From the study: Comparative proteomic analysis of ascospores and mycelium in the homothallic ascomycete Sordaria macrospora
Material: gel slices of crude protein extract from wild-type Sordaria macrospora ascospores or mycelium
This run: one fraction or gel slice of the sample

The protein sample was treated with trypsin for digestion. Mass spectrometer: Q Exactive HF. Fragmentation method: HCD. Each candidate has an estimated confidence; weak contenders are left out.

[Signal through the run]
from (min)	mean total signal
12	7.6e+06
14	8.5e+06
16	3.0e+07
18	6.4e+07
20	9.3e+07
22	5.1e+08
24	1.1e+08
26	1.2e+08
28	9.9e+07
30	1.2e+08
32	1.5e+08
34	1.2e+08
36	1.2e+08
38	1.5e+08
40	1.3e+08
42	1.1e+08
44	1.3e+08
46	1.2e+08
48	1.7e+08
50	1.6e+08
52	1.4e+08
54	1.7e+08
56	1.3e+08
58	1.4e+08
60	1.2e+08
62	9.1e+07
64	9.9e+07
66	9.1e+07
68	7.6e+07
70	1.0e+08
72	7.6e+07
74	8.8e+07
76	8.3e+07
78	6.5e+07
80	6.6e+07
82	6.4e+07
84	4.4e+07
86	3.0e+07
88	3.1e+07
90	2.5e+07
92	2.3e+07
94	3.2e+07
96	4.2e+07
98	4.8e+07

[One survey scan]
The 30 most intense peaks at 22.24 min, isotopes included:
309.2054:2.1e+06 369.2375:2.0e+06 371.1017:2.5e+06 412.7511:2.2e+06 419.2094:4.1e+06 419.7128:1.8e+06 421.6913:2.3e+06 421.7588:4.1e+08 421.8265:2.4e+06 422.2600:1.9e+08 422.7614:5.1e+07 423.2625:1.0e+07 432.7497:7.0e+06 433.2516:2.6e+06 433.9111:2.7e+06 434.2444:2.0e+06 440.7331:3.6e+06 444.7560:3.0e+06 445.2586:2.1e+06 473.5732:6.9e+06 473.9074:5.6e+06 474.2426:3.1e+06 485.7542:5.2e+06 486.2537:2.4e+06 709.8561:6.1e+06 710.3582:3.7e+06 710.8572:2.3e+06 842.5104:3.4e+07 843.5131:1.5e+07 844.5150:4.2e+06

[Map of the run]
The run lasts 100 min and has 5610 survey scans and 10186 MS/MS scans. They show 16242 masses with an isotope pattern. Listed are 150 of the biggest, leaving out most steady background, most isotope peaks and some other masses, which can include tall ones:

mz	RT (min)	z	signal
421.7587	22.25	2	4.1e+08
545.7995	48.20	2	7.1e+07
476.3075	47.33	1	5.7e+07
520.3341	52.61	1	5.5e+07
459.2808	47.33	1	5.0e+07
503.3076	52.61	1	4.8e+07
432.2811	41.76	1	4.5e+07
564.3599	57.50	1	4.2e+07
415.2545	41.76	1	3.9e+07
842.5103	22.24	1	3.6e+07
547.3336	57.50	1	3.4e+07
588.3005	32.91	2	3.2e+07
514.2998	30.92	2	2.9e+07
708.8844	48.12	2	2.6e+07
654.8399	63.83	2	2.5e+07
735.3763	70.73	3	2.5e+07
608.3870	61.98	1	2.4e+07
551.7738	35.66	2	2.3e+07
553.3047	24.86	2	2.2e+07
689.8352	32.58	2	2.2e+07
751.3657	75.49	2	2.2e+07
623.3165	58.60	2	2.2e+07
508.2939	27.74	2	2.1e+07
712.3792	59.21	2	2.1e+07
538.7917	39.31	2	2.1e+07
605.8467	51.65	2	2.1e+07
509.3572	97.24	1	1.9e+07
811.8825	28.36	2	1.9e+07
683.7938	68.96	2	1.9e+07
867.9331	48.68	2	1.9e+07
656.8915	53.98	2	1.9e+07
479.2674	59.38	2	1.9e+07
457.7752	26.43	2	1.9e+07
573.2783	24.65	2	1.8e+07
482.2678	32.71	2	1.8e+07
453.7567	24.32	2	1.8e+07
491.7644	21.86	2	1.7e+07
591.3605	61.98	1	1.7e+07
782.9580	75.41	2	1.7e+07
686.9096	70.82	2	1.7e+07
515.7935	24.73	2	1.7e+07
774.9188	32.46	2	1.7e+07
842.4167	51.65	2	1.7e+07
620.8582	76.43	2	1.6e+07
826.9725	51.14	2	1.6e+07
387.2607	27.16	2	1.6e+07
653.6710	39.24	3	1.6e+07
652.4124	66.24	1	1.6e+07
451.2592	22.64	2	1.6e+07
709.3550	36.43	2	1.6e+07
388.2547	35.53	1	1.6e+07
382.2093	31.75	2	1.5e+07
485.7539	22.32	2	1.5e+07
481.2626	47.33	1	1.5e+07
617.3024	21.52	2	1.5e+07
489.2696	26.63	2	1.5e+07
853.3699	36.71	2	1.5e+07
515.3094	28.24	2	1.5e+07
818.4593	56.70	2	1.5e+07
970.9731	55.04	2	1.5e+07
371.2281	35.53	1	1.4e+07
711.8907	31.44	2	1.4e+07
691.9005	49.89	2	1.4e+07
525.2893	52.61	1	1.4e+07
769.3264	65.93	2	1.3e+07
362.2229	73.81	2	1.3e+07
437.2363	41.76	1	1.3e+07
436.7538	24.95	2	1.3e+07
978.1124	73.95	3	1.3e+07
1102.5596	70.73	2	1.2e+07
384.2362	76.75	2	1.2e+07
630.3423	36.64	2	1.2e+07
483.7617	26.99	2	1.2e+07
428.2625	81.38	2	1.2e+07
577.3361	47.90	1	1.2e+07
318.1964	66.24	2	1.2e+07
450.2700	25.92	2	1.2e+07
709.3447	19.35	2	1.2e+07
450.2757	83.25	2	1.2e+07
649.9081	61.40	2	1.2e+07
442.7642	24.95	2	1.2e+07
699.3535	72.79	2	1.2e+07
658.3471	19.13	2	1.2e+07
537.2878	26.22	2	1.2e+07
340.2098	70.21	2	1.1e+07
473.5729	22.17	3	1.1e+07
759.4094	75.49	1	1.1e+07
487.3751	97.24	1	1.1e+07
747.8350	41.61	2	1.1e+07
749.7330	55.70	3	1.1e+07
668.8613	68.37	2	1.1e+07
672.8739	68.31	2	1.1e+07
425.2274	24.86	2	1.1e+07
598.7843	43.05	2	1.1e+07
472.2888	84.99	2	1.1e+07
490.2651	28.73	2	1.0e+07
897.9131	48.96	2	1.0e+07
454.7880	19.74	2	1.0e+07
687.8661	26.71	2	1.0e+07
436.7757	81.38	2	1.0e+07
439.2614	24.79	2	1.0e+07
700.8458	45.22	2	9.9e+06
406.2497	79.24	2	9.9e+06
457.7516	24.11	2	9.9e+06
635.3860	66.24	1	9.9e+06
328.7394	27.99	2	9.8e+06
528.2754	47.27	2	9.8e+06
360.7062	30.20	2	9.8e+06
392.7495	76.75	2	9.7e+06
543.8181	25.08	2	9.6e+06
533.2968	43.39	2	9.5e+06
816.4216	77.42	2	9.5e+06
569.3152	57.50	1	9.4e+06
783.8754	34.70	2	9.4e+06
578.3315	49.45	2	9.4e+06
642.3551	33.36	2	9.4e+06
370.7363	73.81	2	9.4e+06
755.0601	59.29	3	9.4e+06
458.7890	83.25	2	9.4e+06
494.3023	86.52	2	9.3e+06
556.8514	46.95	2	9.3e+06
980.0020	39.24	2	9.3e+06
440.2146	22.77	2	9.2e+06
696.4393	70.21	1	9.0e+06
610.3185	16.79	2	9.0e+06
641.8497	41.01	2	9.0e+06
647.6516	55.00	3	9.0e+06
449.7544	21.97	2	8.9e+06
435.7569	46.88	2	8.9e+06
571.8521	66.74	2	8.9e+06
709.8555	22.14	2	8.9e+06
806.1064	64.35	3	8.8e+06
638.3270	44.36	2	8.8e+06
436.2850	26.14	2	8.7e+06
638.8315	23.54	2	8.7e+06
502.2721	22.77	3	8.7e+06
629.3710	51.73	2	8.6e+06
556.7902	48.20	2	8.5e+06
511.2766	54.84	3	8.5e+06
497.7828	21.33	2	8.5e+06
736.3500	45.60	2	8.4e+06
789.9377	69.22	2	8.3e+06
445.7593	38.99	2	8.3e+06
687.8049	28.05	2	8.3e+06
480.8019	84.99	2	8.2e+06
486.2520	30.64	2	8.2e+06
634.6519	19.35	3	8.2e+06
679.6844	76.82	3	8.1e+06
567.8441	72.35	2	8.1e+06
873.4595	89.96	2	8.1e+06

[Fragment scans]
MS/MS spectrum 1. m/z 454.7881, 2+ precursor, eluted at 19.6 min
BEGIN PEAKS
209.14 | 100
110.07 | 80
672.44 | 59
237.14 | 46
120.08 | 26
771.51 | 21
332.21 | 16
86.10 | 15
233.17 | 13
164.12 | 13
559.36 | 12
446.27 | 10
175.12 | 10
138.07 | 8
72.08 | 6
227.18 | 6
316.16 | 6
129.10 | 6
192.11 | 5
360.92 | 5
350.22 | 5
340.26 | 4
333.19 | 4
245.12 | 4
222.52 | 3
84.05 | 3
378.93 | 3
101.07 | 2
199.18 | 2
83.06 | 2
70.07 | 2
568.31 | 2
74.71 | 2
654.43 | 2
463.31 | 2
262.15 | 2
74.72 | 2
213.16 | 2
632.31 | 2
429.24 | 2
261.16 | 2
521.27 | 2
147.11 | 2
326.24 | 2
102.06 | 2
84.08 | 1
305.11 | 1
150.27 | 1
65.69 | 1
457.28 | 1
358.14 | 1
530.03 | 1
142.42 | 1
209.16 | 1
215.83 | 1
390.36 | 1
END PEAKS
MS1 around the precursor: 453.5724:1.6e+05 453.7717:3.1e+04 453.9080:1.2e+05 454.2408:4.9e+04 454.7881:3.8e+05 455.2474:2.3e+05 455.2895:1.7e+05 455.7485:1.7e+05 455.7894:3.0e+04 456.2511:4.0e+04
Assignment: HVLILASR
Estimated confidence: 99%
Protein: 40S ribosomal protein S7 (SMACR_06672, A0A8S8ZP33)
Matched peaks: 175.12 = y1, 262.15 = y2, 333.19 = y3, 446.27 = y4, 559.36 = y5, 672.44 = y6, 771.51 = y7, 237.14 = b2, 350.22 = b3, 463.31 = b4, 245.12 = y2-NH3, 316.16 = y3-NH3, 429.24 = y4-NH3, 654.43 = y6-H2O, 332.21 = b3-H2O, 209.14 = a2, 199.18 = int LI-CO, 213.16 = int VL, 227.18 = int LI, 326.24 = int VLI, 340.26 = int LIL, 72.08 = immonium V, 86.10 = immonium L/I, 110.07 = immonium H

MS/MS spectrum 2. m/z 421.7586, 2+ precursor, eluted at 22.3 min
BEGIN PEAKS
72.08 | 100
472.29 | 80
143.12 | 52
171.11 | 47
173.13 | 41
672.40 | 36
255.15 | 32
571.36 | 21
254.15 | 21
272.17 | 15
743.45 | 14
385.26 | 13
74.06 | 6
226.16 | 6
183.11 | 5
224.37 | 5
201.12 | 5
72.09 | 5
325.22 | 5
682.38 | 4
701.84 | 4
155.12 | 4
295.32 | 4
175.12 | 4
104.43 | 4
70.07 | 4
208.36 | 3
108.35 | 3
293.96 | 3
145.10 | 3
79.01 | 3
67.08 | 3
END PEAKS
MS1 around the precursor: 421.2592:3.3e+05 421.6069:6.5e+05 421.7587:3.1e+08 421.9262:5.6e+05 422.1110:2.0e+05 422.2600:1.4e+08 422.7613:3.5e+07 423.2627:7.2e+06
Assignment: VATVSLPR
Estimated confidence: 99%
Protein: Trypsin (P00761, Sus scrofa), a common contaminant
Matched peaks: 175.12 = y1, 272.17 = y2, 385.26 = y3, 472.29 = y4, 672.40 = y6, 743.45 = y7, 171.11 = b2, 571.36 = b6, 255.15 = y2-NH3, 254.15 = b3-H2O, 143.12 = a2, 173.13 = int TV-CO, 183.11 = int TV-H2O, 201.12 = int TV, 70.07 = immonium P, 72.08 = immonium V, 74.06 = immonium T

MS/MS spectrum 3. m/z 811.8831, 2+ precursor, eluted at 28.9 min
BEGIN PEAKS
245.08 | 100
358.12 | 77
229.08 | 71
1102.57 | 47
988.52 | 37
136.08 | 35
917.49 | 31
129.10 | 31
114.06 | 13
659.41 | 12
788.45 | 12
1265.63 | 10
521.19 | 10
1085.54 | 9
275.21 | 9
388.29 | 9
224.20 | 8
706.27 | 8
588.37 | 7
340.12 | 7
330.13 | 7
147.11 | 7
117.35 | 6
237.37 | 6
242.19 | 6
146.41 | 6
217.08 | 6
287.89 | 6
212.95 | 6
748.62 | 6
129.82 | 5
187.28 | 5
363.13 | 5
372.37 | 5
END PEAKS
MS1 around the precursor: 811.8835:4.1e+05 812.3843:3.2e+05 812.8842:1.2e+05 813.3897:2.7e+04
Assignment: (+42.01)-ADEYNAEEAAELKK
Estimated confidence: 99%
Protein: 40S ribosomal protein S15 (SMACR_00248, A0A8S9A7A4)
Matched peaks: 147.11 = y1, 275.21 = y2, 388.29 = y3, 588.37 = y5, 659.41 = y6, 788.45 = y7, 917.49 = y8, 988.52 = y9, 1102.57 = y10, 1265.63 = y11, 114.06 = b1, 229.08 = b2, 358.12 = b3, 521.19 = b4, 706.27 = b6, 129.10 = y1-H2O, 1085.54 = y10-NH3, 340.12 = b3-H2O, 330.13 = a3, 217.08 = int DE-CO, 242.19 = int LK, 245.08 = int DE, 136.08 = immonium Y

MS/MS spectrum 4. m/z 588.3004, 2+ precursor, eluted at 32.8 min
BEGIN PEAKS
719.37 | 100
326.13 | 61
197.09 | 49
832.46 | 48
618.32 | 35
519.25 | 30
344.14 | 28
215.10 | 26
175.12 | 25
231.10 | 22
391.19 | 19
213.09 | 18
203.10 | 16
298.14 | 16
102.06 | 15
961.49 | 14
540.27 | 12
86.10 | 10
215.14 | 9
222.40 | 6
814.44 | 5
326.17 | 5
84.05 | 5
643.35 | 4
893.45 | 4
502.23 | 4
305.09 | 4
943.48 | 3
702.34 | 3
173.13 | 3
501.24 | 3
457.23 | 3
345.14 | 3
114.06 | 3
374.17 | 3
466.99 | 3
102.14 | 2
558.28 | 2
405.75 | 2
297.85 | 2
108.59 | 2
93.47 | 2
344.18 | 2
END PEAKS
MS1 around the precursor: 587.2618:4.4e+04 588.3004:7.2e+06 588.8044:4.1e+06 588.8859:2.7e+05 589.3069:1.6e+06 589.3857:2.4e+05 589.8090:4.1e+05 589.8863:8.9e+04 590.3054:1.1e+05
Assignment: (+42.01)-ATELTVQSER
Estimated confidence: 99%
Protein: Small ribosomal subunit protein uS17 N-terminal domain-containing protein (SMACR_02834, A0A8S8ZVD6)
Matched peaks: 175.12 = y1, 391.19 = y3, 519.25 = y4, 618.32 = y5, 719.37 = y6, 832.46 = y7, 961.49 = y8, 114.06 = b1, 215.10 = b2, 344.14 = b3, 457.23 = b4, 558.28 = b5, 374.17 = y3-NH3, 501.24 = y4-H2O, 502.23 = y4-NH3, 702.34 = y6-NH3, 814.44 = y7-H2O, 943.48 = y8-H2O, 197.09 = b2-H2O, 326.13 = b3-H2O, 540.27 = b5-H2O, 203.10 = int TE-CO, 213.09 = int TE-H2O, 215.14 = int LT, 231.10 = int TE, 345.14 = int QSE, 84.05 = immonium E-H2O, 86.10 = immonium L/I, 102.06 = immonium E

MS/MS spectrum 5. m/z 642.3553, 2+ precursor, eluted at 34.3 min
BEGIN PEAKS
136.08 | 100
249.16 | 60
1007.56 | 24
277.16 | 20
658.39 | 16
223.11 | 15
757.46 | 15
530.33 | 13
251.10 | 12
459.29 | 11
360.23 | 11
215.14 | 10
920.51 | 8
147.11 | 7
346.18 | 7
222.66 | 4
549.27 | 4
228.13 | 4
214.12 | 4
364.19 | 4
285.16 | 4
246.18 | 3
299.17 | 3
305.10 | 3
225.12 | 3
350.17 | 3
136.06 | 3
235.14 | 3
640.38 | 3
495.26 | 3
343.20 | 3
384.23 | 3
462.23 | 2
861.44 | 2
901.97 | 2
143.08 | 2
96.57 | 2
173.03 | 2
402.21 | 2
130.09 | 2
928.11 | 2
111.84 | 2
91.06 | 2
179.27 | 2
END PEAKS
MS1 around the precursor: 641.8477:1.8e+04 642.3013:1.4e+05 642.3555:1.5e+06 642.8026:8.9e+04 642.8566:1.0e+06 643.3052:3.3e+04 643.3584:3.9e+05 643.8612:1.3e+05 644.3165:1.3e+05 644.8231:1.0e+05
Assignment: LYSYVQAVNVK
Estimated confidence: 99%
Protein: 60S ribosomal protein L31 (SMACR_01613, A0A8S9A328)
Matched peaks: 147.11 = y1, 246.18 = y2, 360.23 = y3, 459.29 = y4, 530.33 = y5, 658.39 = y6, 757.46 = y7, 920.51 = y8, 1007.56 = y9, 277.16 = b2, 364.19 = b3, 130.09 = y1-NH3, 343.20 = y3-NH3, 346.18 = b3-H2O, 249.16 = a2, 214.12 = int VN, 223.11 = int YS-CO, 228.13 = int VQ, 251.10 = int YS, 285.16 = int AVN, 299.17 = int VQA, 350.17 = int SYV, 384.23 = int AVNV, 462.23 = int YVQA, 136.08 = immonium Y

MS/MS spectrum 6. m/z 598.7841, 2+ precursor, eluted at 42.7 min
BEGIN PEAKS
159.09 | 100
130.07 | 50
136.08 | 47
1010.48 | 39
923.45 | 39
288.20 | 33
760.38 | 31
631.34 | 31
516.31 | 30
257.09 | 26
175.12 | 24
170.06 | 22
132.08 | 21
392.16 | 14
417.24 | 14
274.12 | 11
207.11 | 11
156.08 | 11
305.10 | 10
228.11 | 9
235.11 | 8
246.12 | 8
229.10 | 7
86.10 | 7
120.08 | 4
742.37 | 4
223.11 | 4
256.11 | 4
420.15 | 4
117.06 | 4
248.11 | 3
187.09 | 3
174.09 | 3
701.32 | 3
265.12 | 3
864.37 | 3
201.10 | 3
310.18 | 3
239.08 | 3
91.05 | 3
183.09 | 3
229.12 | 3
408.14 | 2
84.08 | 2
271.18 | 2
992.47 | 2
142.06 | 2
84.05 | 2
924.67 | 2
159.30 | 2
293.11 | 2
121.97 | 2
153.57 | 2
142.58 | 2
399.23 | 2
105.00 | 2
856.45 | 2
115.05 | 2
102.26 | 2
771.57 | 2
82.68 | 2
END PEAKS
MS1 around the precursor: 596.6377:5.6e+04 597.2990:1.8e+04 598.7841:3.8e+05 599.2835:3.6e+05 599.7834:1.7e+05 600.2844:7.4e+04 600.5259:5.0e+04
Assignment: WSYEDVEIR
Estimated confidence: 99%
Protein: Small ribosomal subunit protein uS7 domain-containing protein (SMACR_08178, A0A8S8ZMV6)
Matched peaks: 175.12 = y1, 288.20 = y2, 417.24 = y3, 516.31 = y4, 631.34 = y5, 760.38 = y6, 923.45 = y7, 1010.48 = y8, 274.12 = b2, 271.18 = y2-NH3, 399.23 = y3-H2O, 742.37 = y6-H2O, 992.47 = y8-H2O, 256.11 = b2-H2O, 246.12 = a2, 229.12 = int VE, 265.12 = int YE-CO, 293.11 = int YE, 408.14 = int YED, 84.05 = immonium E-H2O, 86.10 = immonium L/I, 136.08 = immonium Y, 159.09 = immonium W

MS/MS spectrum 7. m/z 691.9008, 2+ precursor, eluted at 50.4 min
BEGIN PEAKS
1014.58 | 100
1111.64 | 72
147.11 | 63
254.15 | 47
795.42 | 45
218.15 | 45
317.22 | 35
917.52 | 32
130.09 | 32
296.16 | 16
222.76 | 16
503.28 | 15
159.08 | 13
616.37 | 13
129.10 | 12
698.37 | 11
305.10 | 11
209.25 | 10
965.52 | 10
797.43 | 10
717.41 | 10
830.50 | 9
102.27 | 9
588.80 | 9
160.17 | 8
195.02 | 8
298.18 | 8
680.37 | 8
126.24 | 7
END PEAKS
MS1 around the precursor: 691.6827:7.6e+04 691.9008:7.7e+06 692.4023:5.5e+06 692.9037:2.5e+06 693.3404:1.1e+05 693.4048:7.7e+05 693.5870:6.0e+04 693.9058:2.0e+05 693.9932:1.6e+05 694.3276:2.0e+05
Assignment: ASLPPSLTIADVAK
Estimated confidence: 99%
Protein: 60S ribosomal protein L38 (SMACR_03089, A0A8S8ZGZ8)
Matched peaks: 147.11 = y1, 218.15 = y2, 317.22 = y3, 503.28 = y5, 616.37 = y6, 717.41 = y7, 830.50 = y8, 917.52 = y9, 1014.58 = y10, 1111.64 = y11, 159.08 = b2, 129.10 = y1-H2O, 130.09 = y1-NH3, 254.15 = b3-H2O, 298.18 = int SLP

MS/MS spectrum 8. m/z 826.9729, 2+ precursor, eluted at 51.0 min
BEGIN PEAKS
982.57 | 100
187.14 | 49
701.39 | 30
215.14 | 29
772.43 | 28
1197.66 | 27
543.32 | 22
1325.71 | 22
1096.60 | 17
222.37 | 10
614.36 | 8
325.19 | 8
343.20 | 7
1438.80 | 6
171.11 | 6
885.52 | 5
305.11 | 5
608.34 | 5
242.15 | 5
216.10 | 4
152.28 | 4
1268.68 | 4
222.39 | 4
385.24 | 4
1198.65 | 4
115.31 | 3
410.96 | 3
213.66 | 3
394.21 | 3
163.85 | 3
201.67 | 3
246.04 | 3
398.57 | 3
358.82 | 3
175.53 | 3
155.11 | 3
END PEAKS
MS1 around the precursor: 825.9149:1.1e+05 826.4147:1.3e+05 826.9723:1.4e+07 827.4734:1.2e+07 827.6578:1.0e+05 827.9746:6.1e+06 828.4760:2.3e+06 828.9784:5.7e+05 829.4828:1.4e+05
Assignment: TILGATNPLASAPGTIR
Estimated confidence: 99%
Protein: Nucleoside diphosphate kinase (SMACR_04392, A0A8S8ZKY4)
Matched peaks: 543.32 = y5, 614.36 = y6, 701.39 = y7, 772.43 = y8, 885.52 = y9, 982.57 = y10, 1096.60 = y11, 1197.66 = y12, 1325.71 = y14, 1438.80 = y15, 215.14 = b2, 385.24 = b4, 187.14 = a2, 171.11 = int LG, 216.10 = int TN, 242.15 = int LGA, 325.19 = int NPL, 343.20 = int LGAT

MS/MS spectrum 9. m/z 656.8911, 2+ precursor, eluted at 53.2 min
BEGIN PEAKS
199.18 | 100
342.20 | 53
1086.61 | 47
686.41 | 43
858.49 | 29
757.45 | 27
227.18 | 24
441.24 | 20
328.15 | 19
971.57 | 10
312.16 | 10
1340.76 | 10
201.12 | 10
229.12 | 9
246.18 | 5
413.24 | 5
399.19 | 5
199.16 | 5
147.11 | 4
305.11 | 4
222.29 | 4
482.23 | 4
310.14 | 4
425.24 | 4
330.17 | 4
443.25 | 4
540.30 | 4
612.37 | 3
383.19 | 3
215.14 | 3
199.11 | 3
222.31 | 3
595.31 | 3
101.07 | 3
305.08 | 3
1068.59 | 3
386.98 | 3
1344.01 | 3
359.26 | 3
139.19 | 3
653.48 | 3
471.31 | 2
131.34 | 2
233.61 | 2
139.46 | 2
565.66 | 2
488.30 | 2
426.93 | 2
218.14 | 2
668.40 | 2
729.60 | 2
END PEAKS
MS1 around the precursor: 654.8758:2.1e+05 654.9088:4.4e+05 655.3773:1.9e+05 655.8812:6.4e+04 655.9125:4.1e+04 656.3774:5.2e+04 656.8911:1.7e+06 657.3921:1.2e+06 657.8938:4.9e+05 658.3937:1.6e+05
Assignment: LIDLTAPTEIVK
Estimated confidence: 99%
Protein: Small ribosomal subunit protein uS10 domain-containing protein (SMACR_05897, A0A8S8ZYX1)
Matched peaks: 147.11 = y1, 246.18 = y2, 359.26 = y3, 488.30 = y4, 686.41 = y6, 757.45 = y7, 858.49 = y8, 971.57 = y9, 1086.61 = y10, 227.18 = b2, 342.20 = b3, 668.40 = y6-H2O, 1068.59 = y10-H2O, 199.18 = a2, 199.11 = int PT, 201.12 = int ID-CO, 215.14 = int LT, 229.12 = int ID, 310.14 = int PTE-H2O, 312.16 = int DLT-H2O, 328.15 = int PTE, 330.17 = int DLT, 399.19 = int APTE, 441.24 = int PTEI, 540.30 = int PTEIV

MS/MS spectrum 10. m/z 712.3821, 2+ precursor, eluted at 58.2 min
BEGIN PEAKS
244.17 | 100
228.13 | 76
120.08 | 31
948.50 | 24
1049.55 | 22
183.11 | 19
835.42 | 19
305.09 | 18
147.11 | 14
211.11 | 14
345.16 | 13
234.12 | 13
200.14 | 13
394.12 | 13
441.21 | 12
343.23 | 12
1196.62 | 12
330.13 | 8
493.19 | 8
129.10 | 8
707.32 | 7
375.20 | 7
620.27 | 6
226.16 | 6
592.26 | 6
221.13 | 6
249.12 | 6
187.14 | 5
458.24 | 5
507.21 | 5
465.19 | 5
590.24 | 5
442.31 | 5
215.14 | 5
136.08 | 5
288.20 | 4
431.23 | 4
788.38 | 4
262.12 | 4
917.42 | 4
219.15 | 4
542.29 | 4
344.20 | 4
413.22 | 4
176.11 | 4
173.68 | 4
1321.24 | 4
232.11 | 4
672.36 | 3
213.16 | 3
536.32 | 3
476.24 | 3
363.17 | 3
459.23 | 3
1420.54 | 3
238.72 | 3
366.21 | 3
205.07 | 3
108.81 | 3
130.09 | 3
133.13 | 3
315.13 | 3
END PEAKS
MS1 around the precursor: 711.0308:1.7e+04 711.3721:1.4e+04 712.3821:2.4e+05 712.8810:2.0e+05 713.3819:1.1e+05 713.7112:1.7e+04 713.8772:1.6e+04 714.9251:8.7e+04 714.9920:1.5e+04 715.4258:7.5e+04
Assignment: INFTLYDDVVPK
Estimated confidence: 99%
Protein: Peptidyl-prolyl cis-trans isomerase (SMACR_01404, A0A8S8ZUD7)
Matched peaks: 147.11 = y1, 244.17 = y2, 343.23 = y3, 442.31 = y4, 672.36 = y6, 835.42 = y7, 948.50 = y8, 1049.55 = y9, 1196.62 = y10, 228.13 = b2, 375.20 = b3, 129.10 = y1-H2O, 130.09 = y1-NH3, 226.16 = y2-H2O, 211.11 = b2-NH3, 458.24 = b4-H2O, 459.23 = b4-NH3, 200.14 = a2, 187.14 = int TL-CO, 215.14 = int TL, 221.13 = int FT-CO, 249.12 = int FT, 330.13 = int DDV, 345.16 = int NFT-H2O, 363.17 = int NFT, 394.12 = int YDD, 493.19 = int YDDV, 507.21 = int LYDD, 120.08 = immonium F, 136.08 = immonium Y

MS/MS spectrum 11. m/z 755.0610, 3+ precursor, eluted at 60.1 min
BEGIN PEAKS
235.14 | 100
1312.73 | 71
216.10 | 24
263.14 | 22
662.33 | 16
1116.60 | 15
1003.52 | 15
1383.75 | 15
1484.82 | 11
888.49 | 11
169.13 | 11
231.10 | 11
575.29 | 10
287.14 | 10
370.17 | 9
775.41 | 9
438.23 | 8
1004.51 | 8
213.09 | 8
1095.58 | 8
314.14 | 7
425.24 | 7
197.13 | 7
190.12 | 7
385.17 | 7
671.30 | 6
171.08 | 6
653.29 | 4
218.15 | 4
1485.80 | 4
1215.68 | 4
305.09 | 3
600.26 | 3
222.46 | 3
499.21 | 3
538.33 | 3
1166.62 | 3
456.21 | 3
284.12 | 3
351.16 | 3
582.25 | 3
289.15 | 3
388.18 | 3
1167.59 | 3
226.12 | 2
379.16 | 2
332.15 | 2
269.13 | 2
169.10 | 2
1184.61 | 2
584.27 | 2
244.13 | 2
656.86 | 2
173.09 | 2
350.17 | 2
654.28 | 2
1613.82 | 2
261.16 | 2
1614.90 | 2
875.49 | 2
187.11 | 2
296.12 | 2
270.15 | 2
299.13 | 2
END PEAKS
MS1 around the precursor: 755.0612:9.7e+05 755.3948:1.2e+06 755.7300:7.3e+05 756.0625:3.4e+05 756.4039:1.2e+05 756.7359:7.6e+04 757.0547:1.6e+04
Assignment: YVSGAATETAPVIDLLSHGYAK
Estimated confidence: 99%
Protein: Large ribosomal subunit protein uL15 (SMACR_02651, A0A8S9A377)
Matched peaks: 218.15 = y2, 438.23 = y4, 575.29 = y5, 662.33 = y6, 775.41 = y7, 888.49 = y8, 1003.52 = y9, 1116.60 = y10, 1215.68 = y11, 1312.73 = y12, 656.86 = y12²⁺, 1383.75 = y13, 1484.82 = y14, 263.14 = b2, 350.17 = b3, 235.14 = a2, 169.10 = int AP, 169.13 = int PV-CO, 173.09 = int AT, 187.11 = int VS, 197.13 = int PV, 213.09 = int TE-H2O, 216.10 = int SGA, 226.12 = int VSG-H2O, 231.10 = int TE, 244.13 = int VSG, 270.15 = int TAP, 287.14 = int SGAA, 314.14 = int TET-H2O, 332.15 = int TET, 425.24 = int PVID, 538.33 = int PVIDL

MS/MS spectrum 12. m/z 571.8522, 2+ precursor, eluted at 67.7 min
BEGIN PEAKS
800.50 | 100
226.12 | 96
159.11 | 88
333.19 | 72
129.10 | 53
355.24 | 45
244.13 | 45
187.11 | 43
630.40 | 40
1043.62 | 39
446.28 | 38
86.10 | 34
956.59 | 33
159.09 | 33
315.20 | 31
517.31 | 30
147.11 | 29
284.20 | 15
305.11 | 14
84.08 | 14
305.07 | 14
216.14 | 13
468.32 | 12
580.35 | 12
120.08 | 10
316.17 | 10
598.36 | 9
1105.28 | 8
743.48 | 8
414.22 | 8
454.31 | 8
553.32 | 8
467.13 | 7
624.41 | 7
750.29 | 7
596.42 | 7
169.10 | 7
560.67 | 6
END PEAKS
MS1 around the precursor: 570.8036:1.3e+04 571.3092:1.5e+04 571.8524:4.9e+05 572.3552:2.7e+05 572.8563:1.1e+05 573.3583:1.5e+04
Assignment: VSGVGLLALWK
Estimated confidence: 99%
Protein: 40S ribosomal protein S23 (SMACR_02312, A0A8S8ZYY4)
Matched peaks: 147.11 = y1, 333.19 = y2, 446.28 = y3, 517.31 = y4, 630.40 = y5, 743.48 = y6, 800.50 = y7, 956.59 = y9, 1043.62 = y10, 187.11 = b2, 244.13 = b3, 129.10 = y1-H2O, 316.17 = y2-NH3, 169.10 = b2-H2O, 226.12 = b3-H2O, 159.11 = a2, 216.14 = a3, 284.20 = int GLL, 355.24 = int GLLA, 84.08 = immonium K-NH3, 86.10 = immonium L/I, 159.09 = immonium W

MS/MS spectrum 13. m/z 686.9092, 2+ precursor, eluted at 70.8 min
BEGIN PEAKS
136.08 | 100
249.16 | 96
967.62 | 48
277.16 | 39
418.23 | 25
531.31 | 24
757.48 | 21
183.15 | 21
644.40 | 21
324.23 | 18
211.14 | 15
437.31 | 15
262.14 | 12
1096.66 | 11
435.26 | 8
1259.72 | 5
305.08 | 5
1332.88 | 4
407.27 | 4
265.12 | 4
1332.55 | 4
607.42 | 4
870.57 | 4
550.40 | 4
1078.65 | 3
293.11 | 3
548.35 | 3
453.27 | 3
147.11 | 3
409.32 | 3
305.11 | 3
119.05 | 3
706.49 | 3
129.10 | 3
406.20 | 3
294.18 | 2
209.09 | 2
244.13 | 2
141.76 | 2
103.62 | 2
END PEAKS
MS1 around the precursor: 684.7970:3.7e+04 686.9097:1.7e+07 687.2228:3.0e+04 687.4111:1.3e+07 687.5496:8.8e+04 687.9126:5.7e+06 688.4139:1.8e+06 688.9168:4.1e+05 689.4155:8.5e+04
Assignment: LYEPILLLGVDK
Estimated confidence: 99%
Protein: 40S ribosomal protein S16 (SMACR_04917, A0A8S8ZN42)
Matched peaks: 147.11 = y1, 262.14 = y2, 418.23 = y4, 531.31 = y5, 644.40 = y6, 757.48 = y7, 870.57 = y8, 967.62 = y9, 1096.66 = y10, 1259.72 = y11, 277.16 = b2, 406.20 = b3, 129.10 = y1-H2O, 244.13 = y2-H2O, 1078.65 = y10-H2O, 249.16 = a2, 183.15 = int PI-CO, 211.14 = int PI, 265.12 = int YE-CO, 293.11 = int YE, 324.23 = int PIL, 437.31 = int PILL, 607.42 = int PILLLG, 136.08 = immonium Y

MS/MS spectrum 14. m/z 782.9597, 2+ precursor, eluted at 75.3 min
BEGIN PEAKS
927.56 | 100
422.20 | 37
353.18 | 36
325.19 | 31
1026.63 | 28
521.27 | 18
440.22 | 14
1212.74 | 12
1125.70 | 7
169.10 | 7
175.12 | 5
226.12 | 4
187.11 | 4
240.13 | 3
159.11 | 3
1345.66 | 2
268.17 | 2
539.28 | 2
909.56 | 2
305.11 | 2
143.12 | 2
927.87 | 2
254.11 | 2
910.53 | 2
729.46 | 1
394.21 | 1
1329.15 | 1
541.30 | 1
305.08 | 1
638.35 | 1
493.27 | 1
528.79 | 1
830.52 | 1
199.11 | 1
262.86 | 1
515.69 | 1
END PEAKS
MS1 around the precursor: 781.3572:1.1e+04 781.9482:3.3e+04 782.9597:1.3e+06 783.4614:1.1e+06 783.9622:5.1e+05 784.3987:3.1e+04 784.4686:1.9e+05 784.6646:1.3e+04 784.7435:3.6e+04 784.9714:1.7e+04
Assignment: (-17.03)-QAAVSVVPTASALVIR
Estimated confidence: 99%
Protein: 60S ribosomal protein L12 (SMACR_04007, A0A8S8ZKE5)
Matched peaks: 175.12 = y1, 729.46 = y7, 927.56 = y9, 1026.63 = y10, 1125.70 = y11, 1212.74 = y12, 254.11 = b3, 353.18 = b4, 440.22 = b5, 539.28 = b6, 638.35 = b7, 422.20 = b5-H2O, 521.27 = b6-H2O, 226.12 = a3, 325.19 = a4, 159.11 = int VS-CO, 169.10 = int VS-H2O, 187.11 = int VS, 199.11 = int PT, 541.30 = int PTASAL

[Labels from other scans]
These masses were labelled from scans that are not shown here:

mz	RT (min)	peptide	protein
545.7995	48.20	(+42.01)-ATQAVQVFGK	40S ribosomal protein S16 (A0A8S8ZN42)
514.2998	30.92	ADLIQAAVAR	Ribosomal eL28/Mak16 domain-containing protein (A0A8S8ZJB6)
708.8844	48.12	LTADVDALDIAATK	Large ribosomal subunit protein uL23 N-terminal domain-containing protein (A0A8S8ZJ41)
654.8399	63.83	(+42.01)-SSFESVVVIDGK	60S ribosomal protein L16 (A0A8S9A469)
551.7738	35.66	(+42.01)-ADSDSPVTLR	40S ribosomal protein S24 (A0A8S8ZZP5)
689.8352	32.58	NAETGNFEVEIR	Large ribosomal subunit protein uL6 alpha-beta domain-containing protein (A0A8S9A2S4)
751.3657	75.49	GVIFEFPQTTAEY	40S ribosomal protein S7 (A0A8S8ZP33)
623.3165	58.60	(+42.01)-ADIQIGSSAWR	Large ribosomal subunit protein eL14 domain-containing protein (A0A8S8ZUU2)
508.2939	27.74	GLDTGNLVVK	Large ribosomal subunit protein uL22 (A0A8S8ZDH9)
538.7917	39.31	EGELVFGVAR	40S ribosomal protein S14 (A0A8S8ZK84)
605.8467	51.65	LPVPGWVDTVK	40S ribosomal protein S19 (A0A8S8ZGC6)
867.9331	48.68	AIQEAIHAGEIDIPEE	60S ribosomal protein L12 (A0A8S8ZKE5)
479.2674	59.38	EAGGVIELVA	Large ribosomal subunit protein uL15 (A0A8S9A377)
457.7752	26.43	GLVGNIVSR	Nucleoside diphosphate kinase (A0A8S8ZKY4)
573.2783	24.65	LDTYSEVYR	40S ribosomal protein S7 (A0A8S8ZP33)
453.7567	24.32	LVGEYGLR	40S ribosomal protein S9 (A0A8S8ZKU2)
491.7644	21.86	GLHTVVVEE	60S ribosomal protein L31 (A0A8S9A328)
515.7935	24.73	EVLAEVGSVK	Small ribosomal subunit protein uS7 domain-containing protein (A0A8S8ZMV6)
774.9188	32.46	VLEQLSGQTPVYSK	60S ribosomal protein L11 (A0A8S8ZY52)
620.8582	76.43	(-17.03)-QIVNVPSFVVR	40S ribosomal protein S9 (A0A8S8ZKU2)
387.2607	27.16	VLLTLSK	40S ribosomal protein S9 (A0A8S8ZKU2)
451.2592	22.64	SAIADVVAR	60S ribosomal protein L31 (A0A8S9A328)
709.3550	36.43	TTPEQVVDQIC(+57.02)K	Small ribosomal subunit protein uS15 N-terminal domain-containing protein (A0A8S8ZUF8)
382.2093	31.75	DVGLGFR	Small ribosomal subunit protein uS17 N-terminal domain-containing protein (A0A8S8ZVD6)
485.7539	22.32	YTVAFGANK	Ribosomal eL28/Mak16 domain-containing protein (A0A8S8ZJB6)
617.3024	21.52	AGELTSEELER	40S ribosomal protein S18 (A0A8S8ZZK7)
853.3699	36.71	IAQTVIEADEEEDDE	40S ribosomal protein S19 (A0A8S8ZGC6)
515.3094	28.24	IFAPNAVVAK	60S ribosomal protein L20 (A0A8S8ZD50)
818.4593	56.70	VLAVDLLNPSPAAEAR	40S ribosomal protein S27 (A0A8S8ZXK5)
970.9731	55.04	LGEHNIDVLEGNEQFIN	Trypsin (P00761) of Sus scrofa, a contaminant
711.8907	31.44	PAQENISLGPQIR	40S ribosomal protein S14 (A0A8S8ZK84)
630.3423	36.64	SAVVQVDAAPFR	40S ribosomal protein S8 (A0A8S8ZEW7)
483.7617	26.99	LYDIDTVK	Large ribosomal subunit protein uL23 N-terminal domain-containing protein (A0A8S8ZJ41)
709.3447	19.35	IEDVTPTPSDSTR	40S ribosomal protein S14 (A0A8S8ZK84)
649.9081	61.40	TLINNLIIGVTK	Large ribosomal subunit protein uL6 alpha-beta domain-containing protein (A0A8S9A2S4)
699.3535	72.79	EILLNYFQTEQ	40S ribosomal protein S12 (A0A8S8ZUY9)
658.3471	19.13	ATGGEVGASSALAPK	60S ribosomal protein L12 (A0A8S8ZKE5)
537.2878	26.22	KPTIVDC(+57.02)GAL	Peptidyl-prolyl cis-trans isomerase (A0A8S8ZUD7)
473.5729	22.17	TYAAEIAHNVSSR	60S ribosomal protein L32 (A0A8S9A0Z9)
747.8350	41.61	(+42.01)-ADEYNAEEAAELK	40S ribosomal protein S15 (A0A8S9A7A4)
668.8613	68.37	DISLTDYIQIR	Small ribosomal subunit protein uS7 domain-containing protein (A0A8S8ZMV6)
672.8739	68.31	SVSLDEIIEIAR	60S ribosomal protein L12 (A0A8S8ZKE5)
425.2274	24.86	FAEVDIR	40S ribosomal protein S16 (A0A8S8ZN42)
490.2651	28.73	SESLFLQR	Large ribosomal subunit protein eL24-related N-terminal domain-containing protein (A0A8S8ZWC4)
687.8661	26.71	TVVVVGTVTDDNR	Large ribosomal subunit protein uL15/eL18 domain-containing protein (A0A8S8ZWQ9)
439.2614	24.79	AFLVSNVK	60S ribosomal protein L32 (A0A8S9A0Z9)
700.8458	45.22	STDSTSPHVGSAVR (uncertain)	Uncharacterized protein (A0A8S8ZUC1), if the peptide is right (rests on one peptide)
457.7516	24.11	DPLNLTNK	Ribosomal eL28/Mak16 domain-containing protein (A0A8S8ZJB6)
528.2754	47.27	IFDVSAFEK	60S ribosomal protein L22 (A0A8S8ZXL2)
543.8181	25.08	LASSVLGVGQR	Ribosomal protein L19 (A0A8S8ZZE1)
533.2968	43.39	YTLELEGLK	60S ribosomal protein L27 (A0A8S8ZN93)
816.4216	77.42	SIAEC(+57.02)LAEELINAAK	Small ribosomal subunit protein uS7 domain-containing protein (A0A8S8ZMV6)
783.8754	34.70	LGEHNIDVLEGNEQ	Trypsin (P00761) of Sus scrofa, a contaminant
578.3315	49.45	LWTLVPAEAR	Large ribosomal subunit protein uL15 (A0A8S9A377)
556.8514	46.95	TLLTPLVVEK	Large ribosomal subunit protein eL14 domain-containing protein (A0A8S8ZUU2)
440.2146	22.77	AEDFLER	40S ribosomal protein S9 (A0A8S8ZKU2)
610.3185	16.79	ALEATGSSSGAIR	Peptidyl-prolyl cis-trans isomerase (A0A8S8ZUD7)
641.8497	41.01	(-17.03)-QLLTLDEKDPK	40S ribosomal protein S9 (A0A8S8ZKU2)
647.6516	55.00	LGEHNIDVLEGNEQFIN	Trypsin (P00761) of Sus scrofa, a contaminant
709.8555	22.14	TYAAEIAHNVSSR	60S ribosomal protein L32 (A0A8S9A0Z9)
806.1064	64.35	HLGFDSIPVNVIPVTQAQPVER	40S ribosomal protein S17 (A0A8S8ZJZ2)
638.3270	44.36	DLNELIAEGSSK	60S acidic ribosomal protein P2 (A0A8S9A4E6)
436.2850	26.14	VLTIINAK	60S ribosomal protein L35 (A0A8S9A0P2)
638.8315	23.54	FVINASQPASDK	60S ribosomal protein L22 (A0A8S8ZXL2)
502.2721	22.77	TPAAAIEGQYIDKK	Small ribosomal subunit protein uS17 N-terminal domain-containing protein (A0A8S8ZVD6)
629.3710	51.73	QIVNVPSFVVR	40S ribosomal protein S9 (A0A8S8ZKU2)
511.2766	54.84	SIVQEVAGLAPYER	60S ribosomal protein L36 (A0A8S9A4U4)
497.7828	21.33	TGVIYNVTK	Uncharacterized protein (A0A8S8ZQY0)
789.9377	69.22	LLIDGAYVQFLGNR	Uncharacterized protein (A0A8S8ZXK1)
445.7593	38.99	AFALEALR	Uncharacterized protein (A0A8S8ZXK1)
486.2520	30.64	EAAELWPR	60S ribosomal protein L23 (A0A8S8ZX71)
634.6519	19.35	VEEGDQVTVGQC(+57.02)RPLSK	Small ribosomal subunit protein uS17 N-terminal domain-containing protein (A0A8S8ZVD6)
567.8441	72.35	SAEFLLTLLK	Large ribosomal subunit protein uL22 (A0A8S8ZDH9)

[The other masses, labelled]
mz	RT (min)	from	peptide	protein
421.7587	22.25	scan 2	VATVSLPR	Trypsin (P00761) of Sus scrofa, a contaminant
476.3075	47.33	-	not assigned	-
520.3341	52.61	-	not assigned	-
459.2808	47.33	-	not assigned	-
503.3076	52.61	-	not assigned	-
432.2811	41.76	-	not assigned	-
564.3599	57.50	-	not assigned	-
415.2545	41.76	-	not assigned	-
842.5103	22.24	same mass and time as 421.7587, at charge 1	VATVSLPR	Trypsin (P00761) of Sus scrofa, a contaminant
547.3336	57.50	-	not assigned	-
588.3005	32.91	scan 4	(+42.01)-ATELTVQSER	Small ribosomal subunit protein uS17 N-terminal domain-containing protein (A0A8S8ZVD6)
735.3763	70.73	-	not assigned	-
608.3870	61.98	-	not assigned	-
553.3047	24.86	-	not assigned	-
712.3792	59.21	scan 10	INFTLYDDVVPK	Peptidyl-prolyl cis-trans isomerase (A0A8S8ZUD7)
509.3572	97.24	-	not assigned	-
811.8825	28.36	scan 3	(+42.01)-ADEYNAEEAAELKK	40S ribosomal protein S15 (A0A8S9A7A4)
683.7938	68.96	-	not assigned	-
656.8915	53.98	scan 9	LIDLTAPTEIVK	Small ribosomal subunit protein uS10 domain-containing protein (A0A8S8ZYX1)
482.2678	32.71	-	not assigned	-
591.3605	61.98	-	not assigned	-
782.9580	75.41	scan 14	(-17.03)-QAAVSVVPTASALVIR	60S ribosomal protein L12 (A0A8S8ZKE5)
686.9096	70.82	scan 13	LYEPILLLGVDK	40S ribosomal protein S16 (A0A8S8ZN42)
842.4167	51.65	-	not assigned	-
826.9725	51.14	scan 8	TILGATNPLASAPGTIR	Nucleoside diphosphate kinase (A0A8S8ZKY4)
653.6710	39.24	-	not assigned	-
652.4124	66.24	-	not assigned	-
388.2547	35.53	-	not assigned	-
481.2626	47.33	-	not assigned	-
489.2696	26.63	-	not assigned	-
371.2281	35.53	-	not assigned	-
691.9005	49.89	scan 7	ASLPPSLTIADVAK	60S ribosomal protein L38 (A0A8S8ZGZ8)
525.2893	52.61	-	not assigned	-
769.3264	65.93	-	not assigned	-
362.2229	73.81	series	likely an ethoxylated polymer, in a series 44.026 Da apart in neutral mass	-
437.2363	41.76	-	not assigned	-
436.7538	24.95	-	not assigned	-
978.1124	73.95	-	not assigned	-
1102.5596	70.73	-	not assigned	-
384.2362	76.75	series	likely an ethoxylated polymer, in a series 44.026 Da apart in neutral mass	-
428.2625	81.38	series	likely an ethoxylated polymer, in a series 44.026 Da apart in neutral mass	-
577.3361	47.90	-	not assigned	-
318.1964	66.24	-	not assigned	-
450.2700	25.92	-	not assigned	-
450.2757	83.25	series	likely an ethoxylated polymer, in a series 44.026 Da apart in neutral mass	-
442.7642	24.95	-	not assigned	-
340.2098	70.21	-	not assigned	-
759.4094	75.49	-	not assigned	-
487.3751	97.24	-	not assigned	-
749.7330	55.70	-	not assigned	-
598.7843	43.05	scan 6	WSYEDVEIR	Small ribosomal subunit protein uS7 domain-containing protein (A0A8S8ZMV6)
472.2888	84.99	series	likely an ethoxylated polymer, in a series 44.026 Da apart in neutral mass	-
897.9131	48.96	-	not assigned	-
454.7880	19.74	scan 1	HVLILASR	40S ribosomal protein S7 (A0A8S8ZP33)
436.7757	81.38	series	likely an ethoxylated polymer, in a series 44.026 Da apart in neutral mass	-
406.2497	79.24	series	likely an ethoxylated polymer, in a series 44.026 Da apart in neutral mass	-
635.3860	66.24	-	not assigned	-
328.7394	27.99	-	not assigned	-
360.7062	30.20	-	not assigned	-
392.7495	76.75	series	likely an ethoxylated polymer, in a series 44.026 Da apart in neutral mass	-
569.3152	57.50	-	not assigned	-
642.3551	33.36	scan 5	LYSYVQAVNVK	60S ribosomal protein L31 (A0A8S9A328)
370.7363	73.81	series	likely an ethoxylated polymer, in a series 44.026 Da apart in neutral mass	-
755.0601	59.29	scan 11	YVSGAATETAPVIDLLSHGYAK	Large ribosomal subunit protein uL15 (A0A8S9A377)
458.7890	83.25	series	likely an ethoxylated polymer, in a series 44.026 Da apart in neutral mass	-
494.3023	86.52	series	likely an ethoxylated polymer, in a series 44.026 Da apart in neutral mass	-
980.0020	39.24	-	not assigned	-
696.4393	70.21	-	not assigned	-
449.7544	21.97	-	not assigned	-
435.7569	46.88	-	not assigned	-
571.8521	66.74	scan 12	VSGVGLLALWK	40S ribosomal protein S23 (A0A8S8ZYY4)
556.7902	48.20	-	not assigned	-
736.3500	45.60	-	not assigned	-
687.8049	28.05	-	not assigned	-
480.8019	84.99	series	likely an ethoxylated polymer, in a series 44.026 Da apart in neutral mass	-
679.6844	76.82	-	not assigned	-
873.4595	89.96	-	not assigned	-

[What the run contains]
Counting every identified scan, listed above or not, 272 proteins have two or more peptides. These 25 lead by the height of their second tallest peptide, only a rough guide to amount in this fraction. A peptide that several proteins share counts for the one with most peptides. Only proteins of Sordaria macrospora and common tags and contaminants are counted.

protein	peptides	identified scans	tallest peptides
40S ribosomal protein S24 (SMACR_06911, A0A8S8ZZP5)	5	27	2.3e+07 2.3e+07 8.9e+05
Small ribosomal subunit protein uS15 N-terminal domain-containing protein (SMACR_00420, A0A8S8ZUF8)	10	54	2.0e+07 1.8e+07 1.6e+07
40S ribosomal protein S7 (SMACR_06672, A0A8S8ZP33)	10	42	2.2e+07 1.8e+07 1.0e+07
40S ribosomal protein S16 (SMACR_04917, A0A8S8ZN42)	8	41	7.1e+07 1.7e+07 1.1e+07
60S ribosomal protein L12 (SMACR_04007, A0A8S8ZKE5)	5	30	1.9e+07 1.7e+07 1.2e+07
40S ribosomal protein S9 (SMACR_05394, A0A8S8ZKU2)	15	71	1.8e+07 1.6e+07 1.6e+07
Nucleoside diphosphate kinase (SMACR_04392, A0A8S8ZKY4)	6	37	1.9e+07 1.6e+07 2.6e+06
60S ribosomal protein L31 (SMACR_01613, A0A8S9A328)	7	22	1.7e+07 1.6e+07 9.4e+06
Trypsin (P00761, Sus scrofa), a common contaminant	10	59	4.1e+08 1.5e+07 9.4e+06
Small ribosomal subunit protein uS17 N-terminal domain-containing protein (SMACR_02834, A0A8S8ZVD6)	13	44	3.2e+07 1.5e+07 1.3e+07
40S ribosomal protein S19 (SMACR_02105, A0A8S8ZGC6)	8	41	2.1e+07 1.5e+07 6.3e+06
Ribosomal eL28/Mak16 domain-containing protein (SMACR_07107, A0A8S8ZJB6)	8	18	2.9e+07 1.5e+07 9.9e+06
40S ribosomal protein S14 (SMACR_02109, A0A8S8ZK84)	13	55	2.1e+07 1.4e+07 1.2e+07
Large ribosomal subunit protein uL6 alpha-beta domain-containing protein (SMACR_04274, A0A8S9A2S4)	15	97	2.2e+07 1.2e+07 6.3e+06
Peptidyl-prolyl cis-trans isomerase (SMACR_01404, A0A8S8ZUD7)	10	60	2.1e+07 1.2e+07 9.0e+06
Large ribosomal subunit protein uL23 N-terminal domain-containing protein (SMACR_07091, A0A8S8ZJ41)	8	38	2.6e+07 1.2e+07 5.1e+06
Small ribosomal subunit protein uS7 domain-containing protein (SMACR_08178, A0A8S8ZMV6)	15	47	1.7e+07 1.1e+07 1.1e+07
40S ribosomal protein S15 (SMACR_00248, A0A8S9A7A4)	5	34	1.9e+07 1.1e+07 3.1e+06
60S ribosomal protein L32 (SMACR_01898, A0A8S9A0Z9)	6	32	1.1e+07 1.0e+07 9.2e+05
Large ribosomal subunit protein uL15 (SMACR_02651, A0A8S9A377)	10	63	1.9e+07 9.4e+06 9.4e+06
Large ribosomal subunit protein eL14 domain-containing protein (SMACR_01319, A0A8S8ZUU2)	9	33	2.2e+07 9.3e+06 6.7e+06
60S ribosomal protein L22 (SMACR_06549, A0A8S8ZXL2)	8	25	9.8e+06 8.7e+06 7.2e+06
Uncharacterized protein (SMACR_05393, A0A8S8ZQY0)	5	15	1.4e+07 8.5e+06 6.6e+06
Uncharacterized protein (SMACR_05514, A0A8S8ZXK1)	11	47	8.3e+06 8.3e+06 2.7e+06
Large ribosomal subunit protein uL22 (SMACR_02562, A0A8S8ZDH9)	7	26	2.1e+07 8.1e+06 7.9e+06